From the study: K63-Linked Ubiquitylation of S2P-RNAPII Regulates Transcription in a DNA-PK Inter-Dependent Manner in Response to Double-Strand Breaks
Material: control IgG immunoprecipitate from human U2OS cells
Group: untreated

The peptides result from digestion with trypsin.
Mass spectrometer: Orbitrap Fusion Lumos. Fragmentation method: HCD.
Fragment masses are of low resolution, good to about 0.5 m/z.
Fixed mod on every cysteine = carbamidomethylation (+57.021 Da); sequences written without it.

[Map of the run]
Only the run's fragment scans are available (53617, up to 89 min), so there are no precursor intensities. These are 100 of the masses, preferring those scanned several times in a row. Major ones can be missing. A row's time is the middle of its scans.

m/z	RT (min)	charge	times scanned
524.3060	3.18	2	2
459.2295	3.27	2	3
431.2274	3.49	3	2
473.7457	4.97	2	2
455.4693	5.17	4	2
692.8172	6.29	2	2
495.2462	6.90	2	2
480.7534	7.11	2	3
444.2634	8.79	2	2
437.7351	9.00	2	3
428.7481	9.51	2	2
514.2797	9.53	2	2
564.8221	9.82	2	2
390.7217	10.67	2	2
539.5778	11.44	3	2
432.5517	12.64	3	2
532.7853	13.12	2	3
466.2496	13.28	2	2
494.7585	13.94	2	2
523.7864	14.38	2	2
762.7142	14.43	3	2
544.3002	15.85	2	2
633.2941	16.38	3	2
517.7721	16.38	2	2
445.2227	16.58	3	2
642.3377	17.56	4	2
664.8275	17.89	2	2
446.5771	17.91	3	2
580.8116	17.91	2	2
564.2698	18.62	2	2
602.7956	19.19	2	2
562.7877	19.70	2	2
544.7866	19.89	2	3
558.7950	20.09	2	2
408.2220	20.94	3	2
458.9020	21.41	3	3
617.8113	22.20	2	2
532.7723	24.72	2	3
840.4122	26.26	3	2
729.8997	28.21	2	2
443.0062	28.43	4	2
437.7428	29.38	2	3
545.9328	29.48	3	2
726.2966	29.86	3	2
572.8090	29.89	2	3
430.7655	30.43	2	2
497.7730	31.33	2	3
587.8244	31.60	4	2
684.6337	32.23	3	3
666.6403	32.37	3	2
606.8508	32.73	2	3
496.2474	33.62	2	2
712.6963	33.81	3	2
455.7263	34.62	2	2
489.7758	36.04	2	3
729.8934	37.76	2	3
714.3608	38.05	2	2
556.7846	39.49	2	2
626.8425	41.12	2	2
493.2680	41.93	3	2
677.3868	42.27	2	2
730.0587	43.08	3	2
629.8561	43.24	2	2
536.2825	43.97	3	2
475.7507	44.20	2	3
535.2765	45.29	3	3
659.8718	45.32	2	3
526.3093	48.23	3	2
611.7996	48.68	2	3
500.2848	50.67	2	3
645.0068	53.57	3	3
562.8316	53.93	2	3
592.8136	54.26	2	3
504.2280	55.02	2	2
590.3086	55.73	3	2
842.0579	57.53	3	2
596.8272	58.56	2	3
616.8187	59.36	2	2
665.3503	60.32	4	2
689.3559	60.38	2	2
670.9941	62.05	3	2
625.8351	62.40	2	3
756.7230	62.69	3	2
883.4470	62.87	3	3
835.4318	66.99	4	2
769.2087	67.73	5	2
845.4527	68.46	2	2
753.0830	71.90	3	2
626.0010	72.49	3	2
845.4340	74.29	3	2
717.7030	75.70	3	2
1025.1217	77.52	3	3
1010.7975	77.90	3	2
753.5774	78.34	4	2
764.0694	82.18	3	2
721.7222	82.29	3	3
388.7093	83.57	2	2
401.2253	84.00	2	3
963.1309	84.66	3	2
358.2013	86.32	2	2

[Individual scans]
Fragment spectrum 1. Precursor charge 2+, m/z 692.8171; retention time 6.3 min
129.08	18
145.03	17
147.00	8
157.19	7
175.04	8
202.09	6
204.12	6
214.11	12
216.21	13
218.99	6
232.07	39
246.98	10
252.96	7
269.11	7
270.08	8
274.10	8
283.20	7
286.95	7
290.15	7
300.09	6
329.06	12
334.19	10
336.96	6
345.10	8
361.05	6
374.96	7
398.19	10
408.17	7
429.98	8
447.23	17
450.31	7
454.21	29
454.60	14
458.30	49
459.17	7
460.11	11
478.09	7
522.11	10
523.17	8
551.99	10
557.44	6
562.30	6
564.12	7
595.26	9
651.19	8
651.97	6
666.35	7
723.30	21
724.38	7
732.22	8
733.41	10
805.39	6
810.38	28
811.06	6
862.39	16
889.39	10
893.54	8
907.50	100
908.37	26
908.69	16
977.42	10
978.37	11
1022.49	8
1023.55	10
Best match: SGSMDPSGAHPSVR, probability 0.99
Explained peaks:
145.03,b2
175.04,y1
204.12,a3
214.11,b3-H2O
232.07,b3
274.10,y2
345.10,b4-H2O
361.05,y3
454.21,y9++
458.30,y4
459.17,y4 13C
460.11,b5-H2O
478.09,b5
595.26,y5
666.35,y6
723.30,y7
724.38,y7 13C
810.38,y8
907.50,y9
908.37,y9 13C
1022.49,y10

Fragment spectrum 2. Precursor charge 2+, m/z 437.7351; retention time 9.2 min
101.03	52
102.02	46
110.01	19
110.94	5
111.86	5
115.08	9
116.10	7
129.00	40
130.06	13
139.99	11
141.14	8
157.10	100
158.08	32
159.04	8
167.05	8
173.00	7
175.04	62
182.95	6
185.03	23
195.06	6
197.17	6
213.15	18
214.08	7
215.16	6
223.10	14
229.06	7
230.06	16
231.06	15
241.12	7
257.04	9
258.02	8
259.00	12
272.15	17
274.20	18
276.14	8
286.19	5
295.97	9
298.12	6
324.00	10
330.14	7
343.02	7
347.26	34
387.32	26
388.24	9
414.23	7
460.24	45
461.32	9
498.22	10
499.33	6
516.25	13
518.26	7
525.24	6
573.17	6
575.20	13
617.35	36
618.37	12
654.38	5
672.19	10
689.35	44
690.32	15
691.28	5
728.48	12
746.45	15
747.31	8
Best match: GAETELVR, probability 0.99
Explained peaks:
101.03,a2
129.00,b2
157.10,y1-H2O
175.04,y1
230.06,a3
259.00,y4++
274.20,y2
387.32,y3
388.24,y3 13C
498.22,y4-H2O
516.25,y4
617.35,y5
618.37,y5 13C
728.48,y6-H2O
746.45,y6
747.31,y6 13C

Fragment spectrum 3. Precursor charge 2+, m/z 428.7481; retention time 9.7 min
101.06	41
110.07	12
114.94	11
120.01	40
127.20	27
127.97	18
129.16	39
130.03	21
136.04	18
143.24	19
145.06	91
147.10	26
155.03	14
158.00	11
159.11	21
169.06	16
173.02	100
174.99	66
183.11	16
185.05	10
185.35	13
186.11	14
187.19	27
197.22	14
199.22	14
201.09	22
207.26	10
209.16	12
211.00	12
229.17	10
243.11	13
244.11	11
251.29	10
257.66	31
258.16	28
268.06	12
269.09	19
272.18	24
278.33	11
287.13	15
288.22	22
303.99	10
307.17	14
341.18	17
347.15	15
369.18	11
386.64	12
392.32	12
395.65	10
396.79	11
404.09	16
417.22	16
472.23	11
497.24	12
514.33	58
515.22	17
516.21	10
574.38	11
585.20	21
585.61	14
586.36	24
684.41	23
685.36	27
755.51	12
Best match: TAVAPIER, probability 0.99
Explained peaks:
145.06,a2
155.03,b2-H2O
173.02,b2
174.99,y1
257.66,y4++
272.18,b3
287.13,y2-NH3
303.99,y2
417.22,y3
514.33,y4
515.22,y4 13C
585.20,y5
684.41,y6
755.51,y7

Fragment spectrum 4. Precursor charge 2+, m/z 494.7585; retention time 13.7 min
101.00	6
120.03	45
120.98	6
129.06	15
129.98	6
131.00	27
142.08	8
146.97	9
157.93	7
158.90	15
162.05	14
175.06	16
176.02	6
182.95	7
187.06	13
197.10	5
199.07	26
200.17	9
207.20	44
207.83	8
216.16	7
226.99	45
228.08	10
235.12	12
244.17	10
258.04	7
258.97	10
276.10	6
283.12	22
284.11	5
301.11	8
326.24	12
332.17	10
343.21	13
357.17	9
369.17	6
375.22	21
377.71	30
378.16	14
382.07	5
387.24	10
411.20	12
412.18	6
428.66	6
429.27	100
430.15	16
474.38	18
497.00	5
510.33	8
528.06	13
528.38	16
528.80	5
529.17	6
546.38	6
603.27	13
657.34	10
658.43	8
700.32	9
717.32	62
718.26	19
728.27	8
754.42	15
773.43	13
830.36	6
Best match: FSPEVPGQK, probability 0.99
Explained peaks:
129.06,y1-H2O
146.97,y1
207.20,a2
235.12,b2
332.17,y3 or b3
377.71,y7++
429.27,y4
430.15,y4 13C
510.33,y5-H2O
528.38,y5
657.34,y6 or b6
754.42,y7

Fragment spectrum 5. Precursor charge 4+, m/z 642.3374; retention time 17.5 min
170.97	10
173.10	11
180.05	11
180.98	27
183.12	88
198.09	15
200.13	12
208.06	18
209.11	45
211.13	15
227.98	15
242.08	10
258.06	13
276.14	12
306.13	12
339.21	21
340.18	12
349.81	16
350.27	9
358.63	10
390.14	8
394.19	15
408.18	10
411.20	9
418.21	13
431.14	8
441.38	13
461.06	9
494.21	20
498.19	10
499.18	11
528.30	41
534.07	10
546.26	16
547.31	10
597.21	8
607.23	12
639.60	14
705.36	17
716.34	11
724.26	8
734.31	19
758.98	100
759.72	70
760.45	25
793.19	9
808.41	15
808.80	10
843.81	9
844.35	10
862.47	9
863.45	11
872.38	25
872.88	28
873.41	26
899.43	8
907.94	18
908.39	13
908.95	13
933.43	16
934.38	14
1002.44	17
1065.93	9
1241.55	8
Best match: QPPIQSTAGAVPVRNEKGEISMEK, probability 0.99
Explained peaks:
198.09,a2
208.06,b2-H2O
209.11,b2-NH3
258.06,y2-H2O
276.14,y2
306.13,b3-NH3
390.14,y3-NH3
418.21,b4-H2O
494.21,y4
546.26,b5-H2O
607.23,y5
639.60,y18+++
734.31,b7-H2O
758.98,y13++ or b15++
793.19,y7
808.41,y14++
844.35,y15++
862.47,b9-H2O
863.45,b9-NH3 or y16-H2O++
872.88,y16++
907.94,y17++
933.43,b10-H2O
1002.44,y19++
1065.93,y20++

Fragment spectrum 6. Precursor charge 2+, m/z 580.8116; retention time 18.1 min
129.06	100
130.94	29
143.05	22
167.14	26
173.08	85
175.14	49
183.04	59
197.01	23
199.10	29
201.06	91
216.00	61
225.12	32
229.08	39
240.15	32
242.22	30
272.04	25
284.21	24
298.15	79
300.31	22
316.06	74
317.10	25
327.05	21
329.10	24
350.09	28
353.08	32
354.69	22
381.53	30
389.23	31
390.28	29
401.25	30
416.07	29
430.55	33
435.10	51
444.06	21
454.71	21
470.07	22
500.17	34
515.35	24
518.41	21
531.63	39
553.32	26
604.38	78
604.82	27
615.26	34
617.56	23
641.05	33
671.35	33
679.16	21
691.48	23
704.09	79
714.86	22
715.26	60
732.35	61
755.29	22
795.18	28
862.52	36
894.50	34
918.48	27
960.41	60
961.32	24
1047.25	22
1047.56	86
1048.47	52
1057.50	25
Best match: ISDIQSQLEK, probability 0.99
Explained peaks:
129.06,y1-H2O
173.08,a2
183.04,b2-H2O
201.06,b2
298.15,b3-H2O
316.06,b3
389.23,y3
515.35,y9-H2O++
604.38,y5
732.35,y6
755.29,b7-NH3
960.41,y8
961.32,y8 13C
1047.56,y9
1048.47,y9 13C

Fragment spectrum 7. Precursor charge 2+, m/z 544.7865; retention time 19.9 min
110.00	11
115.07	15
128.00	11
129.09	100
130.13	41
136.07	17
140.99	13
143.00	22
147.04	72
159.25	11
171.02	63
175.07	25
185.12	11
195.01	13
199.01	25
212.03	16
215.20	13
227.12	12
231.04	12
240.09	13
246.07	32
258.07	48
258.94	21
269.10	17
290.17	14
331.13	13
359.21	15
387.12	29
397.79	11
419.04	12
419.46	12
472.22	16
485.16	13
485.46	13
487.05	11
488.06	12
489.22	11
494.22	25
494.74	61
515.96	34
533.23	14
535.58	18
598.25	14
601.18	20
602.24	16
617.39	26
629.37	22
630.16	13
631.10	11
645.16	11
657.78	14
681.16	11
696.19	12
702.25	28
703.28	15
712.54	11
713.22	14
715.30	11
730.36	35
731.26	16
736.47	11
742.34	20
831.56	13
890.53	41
Best match: TPCEEILVK, probability 0.99
Explained peaks:
129.09,y1-H2O
147.04,y1
171.02,a2
199.01,b2
246.07,y2
331.13,a3
359.21,y3 or b3
472.22,y4
488.06,b4
494.74,y8++
535.58,p-H2O++
601.18,y5
730.36,y6
731.26,y6 13C
890.53,y7

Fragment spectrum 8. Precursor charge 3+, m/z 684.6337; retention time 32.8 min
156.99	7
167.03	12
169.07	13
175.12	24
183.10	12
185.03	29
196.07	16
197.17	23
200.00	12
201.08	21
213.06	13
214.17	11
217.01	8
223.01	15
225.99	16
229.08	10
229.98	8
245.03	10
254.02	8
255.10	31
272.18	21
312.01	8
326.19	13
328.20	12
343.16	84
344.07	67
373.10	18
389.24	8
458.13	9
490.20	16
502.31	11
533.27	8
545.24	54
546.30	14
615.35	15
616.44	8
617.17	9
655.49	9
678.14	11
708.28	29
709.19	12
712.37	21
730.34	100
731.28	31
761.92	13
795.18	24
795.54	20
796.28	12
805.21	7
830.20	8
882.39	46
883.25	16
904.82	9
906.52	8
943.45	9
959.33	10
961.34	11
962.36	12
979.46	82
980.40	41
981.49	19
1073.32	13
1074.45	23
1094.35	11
Best match: KDEELDPMDPSSYSDAPR, probability 0.99
Explained peaks:
156.99,y1-H2O
175.12,y1
254.02,y2-H2O
255.10,y2-NH3
272.18,y2
326.19,y3-NH3
343.16,y3
373.10,b3
458.13,y4
490.20,y9++
502.31,b4
545.24,y5
546.30,y5 13C
615.35,b5
616.44,b5 13C
708.28,y6
709.19,y6 13C
712.37,b6-H2O
730.34,b6
731.28,b6 13C
882.39,y8
883.25,y8 13C
904.82,y16++
962.36,y17++
979.46,y9
980.40,y9 13C
1094.35,y10

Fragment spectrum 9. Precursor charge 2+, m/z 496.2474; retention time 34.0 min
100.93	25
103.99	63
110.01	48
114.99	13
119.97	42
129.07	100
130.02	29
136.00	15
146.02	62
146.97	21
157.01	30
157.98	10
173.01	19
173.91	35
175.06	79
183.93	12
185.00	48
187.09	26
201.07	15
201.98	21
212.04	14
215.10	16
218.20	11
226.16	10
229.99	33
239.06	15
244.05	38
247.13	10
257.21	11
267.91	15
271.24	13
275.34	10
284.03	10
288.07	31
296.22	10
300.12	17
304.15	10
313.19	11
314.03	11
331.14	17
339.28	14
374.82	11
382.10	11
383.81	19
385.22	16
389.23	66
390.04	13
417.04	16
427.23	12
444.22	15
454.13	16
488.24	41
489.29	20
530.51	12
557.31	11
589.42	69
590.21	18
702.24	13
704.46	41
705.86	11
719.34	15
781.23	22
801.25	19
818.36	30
Best match: [Acetyl]-MNDTVTIR, probability 0.99
Explained peaks:
103.99,imm M
146.02,a1
157.01,y1-H2O
173.91,b1
175.06,y1
288.07,b2 or y2
385.22,b3-H2O
389.23,y3
390.04,y3 13C
488.24,y4
589.42,y5
704.46,y6
818.36,y7

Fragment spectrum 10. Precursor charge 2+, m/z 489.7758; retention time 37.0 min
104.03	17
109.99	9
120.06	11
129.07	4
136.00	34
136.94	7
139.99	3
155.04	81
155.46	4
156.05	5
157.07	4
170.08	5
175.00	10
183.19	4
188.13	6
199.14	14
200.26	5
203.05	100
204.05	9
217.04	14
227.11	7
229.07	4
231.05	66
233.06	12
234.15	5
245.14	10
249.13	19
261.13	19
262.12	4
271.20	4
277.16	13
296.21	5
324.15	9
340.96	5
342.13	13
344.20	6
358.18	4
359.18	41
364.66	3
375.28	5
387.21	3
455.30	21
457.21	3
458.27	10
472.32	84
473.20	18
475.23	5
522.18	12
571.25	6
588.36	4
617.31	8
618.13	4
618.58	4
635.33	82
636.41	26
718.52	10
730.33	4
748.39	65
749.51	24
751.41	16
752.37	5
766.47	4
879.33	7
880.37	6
Best match: VMLYPSRI, probability 0.99
Explained peaks:
104.03,imm M
136.00,imm Y
203.05,a2
231.05,b2
271.20,y2-NH3
344.20,b3
358.18,y3-NH3
375.28,y3
455.30,y4-NH3
472.32,y4
473.20,y4 13C
617.31,y5-H2O
635.33,y5
636.41,y5 13C
730.33,y6-H2O
748.39,y6
749.51,y6 13C
879.33,y7

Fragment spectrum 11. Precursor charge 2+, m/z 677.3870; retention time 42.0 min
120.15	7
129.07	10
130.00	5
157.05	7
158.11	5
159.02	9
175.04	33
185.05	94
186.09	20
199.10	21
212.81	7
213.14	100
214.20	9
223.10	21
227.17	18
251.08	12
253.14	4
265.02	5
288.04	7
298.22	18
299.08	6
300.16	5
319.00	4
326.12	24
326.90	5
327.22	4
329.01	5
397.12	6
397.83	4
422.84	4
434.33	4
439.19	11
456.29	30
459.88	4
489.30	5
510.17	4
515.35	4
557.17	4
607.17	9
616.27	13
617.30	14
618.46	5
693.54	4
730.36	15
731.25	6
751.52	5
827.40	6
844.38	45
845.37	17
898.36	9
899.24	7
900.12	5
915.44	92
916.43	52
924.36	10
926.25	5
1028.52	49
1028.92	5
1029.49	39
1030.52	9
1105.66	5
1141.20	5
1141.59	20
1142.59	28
Best match: LVILANNCPALR, probability 0.99
Explained peaks:
157.05,y1-H2O
175.04,y1
185.05,a2
213.14,b2
288.04,y2
298.22,a3
326.12,b3
422.84,y7++
439.19,y4-NH3 or b4
456.29,y4
616.27,y5
730.36,y6
731.25,y6 13C
827.40,y7-NH3
844.38,y7
845.37,y7 13C
898.36,b8 or y8-NH3
915.44,y8
916.43,y8 13C
1028.52,y9
1141.59,y10

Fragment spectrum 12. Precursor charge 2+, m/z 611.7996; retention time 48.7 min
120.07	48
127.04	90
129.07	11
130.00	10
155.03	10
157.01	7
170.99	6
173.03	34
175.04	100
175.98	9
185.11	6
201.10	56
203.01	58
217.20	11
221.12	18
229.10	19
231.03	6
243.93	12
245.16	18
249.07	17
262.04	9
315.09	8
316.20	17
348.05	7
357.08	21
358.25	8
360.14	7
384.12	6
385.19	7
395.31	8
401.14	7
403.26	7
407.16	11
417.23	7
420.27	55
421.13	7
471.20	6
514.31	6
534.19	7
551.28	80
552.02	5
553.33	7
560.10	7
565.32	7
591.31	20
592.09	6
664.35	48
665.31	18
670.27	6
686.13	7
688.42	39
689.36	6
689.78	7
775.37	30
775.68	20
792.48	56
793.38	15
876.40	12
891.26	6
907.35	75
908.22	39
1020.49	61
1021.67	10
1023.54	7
Best match: AMLDQLMGTSR, probability 0.99
Explained peaks:
175.04,y1 or a2
185.11,b2-H2O
203.01,b2
245.16,y2-NH3
262.04,y2
316.20,b3
420.27,y4
421.13,y4 13C
534.19,y5-NH3
551.28,y5
664.35,y6
665.31,y6 13C
775.37,y7-NH3 or a7
792.48,y7
793.38,y7 13C
907.35,y8
908.22,y8 13C
1020.49,y9
1021.67,y9 13C

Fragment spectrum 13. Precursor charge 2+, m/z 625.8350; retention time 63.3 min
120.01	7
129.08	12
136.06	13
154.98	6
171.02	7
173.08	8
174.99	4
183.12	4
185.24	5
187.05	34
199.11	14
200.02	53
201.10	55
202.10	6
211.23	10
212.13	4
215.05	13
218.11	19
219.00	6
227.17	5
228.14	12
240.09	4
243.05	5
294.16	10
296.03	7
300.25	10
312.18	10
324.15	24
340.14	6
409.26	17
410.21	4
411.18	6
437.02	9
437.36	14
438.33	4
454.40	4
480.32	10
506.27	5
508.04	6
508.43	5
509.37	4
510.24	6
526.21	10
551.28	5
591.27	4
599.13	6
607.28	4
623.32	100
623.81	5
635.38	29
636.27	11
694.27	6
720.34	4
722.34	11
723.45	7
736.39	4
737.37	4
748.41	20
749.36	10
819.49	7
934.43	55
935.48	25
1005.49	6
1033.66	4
Best match: TPLPPELADVQA, probability 0.99
Explained peaks:
171.02,a2
199.11,b2
200.02,y2-H2O
201.10,y2-NH3
218.11,y2
294.16,b3-H2O
312.18,b3
409.26,b4
410.21,b4 13C
506.27,b5
635.38,b6
636.27,b6 13C
748.41,b7
749.36,b7 13C
819.49,b8
934.43,b9
935.48,b9 13C
1033.66,b10

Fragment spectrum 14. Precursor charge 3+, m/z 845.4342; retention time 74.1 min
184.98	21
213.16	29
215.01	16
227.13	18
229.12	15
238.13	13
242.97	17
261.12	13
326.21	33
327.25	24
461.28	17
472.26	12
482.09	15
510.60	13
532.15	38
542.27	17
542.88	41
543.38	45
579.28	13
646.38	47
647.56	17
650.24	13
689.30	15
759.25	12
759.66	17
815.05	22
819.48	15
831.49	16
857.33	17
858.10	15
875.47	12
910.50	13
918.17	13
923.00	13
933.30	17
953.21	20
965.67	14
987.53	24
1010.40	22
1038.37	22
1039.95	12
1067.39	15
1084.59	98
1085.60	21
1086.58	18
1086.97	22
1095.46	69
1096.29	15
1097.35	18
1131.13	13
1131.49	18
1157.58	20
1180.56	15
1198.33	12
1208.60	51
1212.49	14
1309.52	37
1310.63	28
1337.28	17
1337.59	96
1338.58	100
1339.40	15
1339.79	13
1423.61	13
Best match: ERQQFEGYGLEIPDILNASNLK, probability 0.99
Explained peaks:
461.28,y4
532.15,y5
542.27,b4
542.88,y10++
646.38,y6
647.56,y6 13C
689.30,b5
857.33,b7-H2O
875.47,b7
987.53,y9
1038.37,b8
1084.59,y10
1085.60,y10 13C
1095.46,b9
1096.29,b9 13C
1180.56,a10 or y11-NH3
1208.60,b10
1337.59,b11
1338.58,b11 13C

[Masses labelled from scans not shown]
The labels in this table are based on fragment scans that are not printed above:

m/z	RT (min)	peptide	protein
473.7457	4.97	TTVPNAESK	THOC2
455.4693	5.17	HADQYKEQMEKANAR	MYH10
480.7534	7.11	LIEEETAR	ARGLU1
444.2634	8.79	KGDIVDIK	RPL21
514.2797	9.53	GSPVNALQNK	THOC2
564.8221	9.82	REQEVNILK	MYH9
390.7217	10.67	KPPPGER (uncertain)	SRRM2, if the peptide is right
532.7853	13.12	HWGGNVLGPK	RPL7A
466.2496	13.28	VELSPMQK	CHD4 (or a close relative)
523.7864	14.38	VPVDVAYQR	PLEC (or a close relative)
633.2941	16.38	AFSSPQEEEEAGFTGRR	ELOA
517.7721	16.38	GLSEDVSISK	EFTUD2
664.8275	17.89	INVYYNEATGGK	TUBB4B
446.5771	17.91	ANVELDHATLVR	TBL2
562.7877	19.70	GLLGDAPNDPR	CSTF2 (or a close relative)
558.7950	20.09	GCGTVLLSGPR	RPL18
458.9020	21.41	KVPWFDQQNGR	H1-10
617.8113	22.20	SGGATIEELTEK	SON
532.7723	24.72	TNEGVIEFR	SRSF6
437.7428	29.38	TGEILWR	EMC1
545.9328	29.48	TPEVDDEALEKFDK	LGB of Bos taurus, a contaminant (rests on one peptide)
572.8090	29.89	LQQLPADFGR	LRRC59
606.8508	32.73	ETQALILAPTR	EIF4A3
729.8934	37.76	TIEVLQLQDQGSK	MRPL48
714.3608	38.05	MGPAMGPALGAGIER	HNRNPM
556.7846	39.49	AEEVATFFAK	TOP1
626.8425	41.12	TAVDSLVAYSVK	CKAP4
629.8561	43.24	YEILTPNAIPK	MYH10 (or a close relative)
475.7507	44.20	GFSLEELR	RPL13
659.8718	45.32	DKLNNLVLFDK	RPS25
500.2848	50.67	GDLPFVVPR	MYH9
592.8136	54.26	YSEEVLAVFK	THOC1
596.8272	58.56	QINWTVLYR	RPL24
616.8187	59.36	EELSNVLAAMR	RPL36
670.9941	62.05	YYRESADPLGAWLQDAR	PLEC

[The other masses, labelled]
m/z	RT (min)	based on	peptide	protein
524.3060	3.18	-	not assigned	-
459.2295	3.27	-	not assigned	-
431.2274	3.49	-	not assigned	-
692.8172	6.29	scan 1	SGSMDPSGAHPSVR	KHDRBS1
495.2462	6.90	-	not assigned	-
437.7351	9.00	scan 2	GAETELVR	NOP2
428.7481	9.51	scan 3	TAVAPIER	SLC25A5 (or a close relative)
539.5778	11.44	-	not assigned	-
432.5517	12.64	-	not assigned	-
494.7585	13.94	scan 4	FSPEVPGQK	MAP1B
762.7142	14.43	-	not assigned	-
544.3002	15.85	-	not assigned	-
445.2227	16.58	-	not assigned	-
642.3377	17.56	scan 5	QPPIQSTAGAVPVRNEKGEISMEK	MFAP1
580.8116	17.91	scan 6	ISDIQSQLEK	DDX18
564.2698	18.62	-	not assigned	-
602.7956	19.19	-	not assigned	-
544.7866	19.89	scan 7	TPCEEILVK	FLNA
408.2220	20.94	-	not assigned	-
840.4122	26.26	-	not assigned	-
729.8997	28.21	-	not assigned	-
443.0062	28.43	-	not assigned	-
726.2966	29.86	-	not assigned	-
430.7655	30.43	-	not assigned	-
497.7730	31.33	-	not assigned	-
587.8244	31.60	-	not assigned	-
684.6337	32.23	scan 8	KDEELDPMDPSSYSDAPR	PQBP1
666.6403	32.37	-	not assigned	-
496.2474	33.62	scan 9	[Acetyl]-MNDTVTIR	RPS24
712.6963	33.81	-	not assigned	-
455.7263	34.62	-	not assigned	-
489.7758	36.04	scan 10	VMLYPSRI	RPL35A
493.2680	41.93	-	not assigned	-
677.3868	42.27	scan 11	LVILANNCPALR	RPL30
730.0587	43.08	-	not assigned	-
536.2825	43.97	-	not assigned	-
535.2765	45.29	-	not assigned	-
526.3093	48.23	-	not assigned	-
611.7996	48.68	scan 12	AMLDQLMGTSR	LUC7L2
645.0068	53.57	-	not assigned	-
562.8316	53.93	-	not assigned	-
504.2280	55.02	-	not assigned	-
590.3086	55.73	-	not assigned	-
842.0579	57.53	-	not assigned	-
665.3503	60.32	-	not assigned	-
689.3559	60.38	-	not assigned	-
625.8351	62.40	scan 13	TPLPPELADVQA	ZNF706
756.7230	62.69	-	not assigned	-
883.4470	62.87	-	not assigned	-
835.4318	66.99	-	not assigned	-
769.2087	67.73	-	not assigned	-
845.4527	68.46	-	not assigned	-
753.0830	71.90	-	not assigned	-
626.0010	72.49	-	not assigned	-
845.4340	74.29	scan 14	ERQQFEGYGLEIPDILNASNLK	TMA16
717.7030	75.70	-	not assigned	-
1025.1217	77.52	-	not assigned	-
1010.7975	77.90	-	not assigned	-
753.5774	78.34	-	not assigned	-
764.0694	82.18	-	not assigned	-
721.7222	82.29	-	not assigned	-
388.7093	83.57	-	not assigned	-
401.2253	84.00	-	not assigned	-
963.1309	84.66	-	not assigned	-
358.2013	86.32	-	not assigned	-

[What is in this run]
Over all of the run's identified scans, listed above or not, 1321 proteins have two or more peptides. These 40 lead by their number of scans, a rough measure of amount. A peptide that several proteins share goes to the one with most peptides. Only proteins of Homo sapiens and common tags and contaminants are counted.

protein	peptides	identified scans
Myosin-9 (MYH9, P35579)	283	609
Plectin (PLEC, Q15149)	187	194
Actin, cytoplasmic 2 (ACTG1, P63261)	47	129
Chromodomain-helicase-DNA-binding protein 4 (CHD4, Q14839)	96	118
Myosin-10 (MYH10, P35580)	110	115
DNA-dependent protein kinase catalytic subunit (PRKDC, P78527)	107	110
Microtubule-associated protein 1B (MAP1B, P46821)	83	94
Treacle protein (TCOF1, Q13428)	73	93
Immunoglobulin G-binding protein A (spa, P38507, Staphylococcus aureus), a common contaminant	37	87
Neuroblast differentiation-associated protein AHNAK (AHNAK, Q09666)	82	84
Unconventional myosin-Ic (MYO1C, O00159)	68	79
Eukaryotic translation initiation factor 5B (EIF5B, O60841)	62	78
Pre-mRNA-processing-splicing factor 8 (PRPF8, Q6P2Q9)	61	69
Myosin light polypeptide 6 (MYL6, P60660)	26	69
Peptidyl-prolyl cis-trans isomerase B (PPIB, P23284)	24	64
Keratin, type II cytoskeletal 1 (KRT1, P04264), a common contaminant	42	59
Splicing factor 3B subunit 1 (SF3B1, O75533)	54	58
Spectrin beta chain, non-erythrocytic 1 (SPTBN1, Q01082)	54	55
Splicing factor 3B subunit 3 (SF3B3, Q15393)	47	55
U5 small nuclear ribonucleoprotein 200 kDa helicase (SNRNP200, O75643)	52	53
Vimentin (VIM, P08670)	46	52
Protein SON (SON, P18583)	44	52
ATP-binding cassette sub-family F member 1 (ABCF1, Q8NE71)	41	51
116 kDa U5 small nuclear ribonucleoprotein component (EFTUD2, Q15029)	46	50
Filamin-A (FLNA, P21333)	43	48
DNA topoisomerase 1 (TOP1, P11387)	42	48
U4/U6.U5 tri-snRNP-associated protein 1 (SART1, O43290)	36	48
THO complex subunit 2 (THOC2, Q8NI27)	43	46
H/ACA ribonucleoprotein complex subunit DKC1 (DKC1, O60832)	36	45
Heterogeneous nuclear ribonucleoproteins A2/B1 (HNRNPA2B1, P22626)	28	43
Small ribosomal subunit protein eS25 (RPS25, P62851)	18	43
Nucleolar protein 56 (NOP56, O00567)	35	42
Cytoskeleton-associated protein 4 (CKAP4, Q07065)	35	42
Keratin, type I cytoskeletal 10 (KRT10, P13645), a common contaminant	30	42
DNA-directed RNA polymerase I subunit RPA34 (POLR1G, O15446)	26	42
Major vault protein (MVP, Q14764)	39	41
Band 4.1-like protein 3 (EPB41L3, Q9Y2J2)	37	41
Splicing factor 3B subunit 2 (SF3B2, Q13435)	37	41
WW domain-binding protein 11 (WBP11, Q9Y2W2)	29	41
Keratin, type I cytoskeletal 9 (KRT9, P35527), a common contaminant	28	41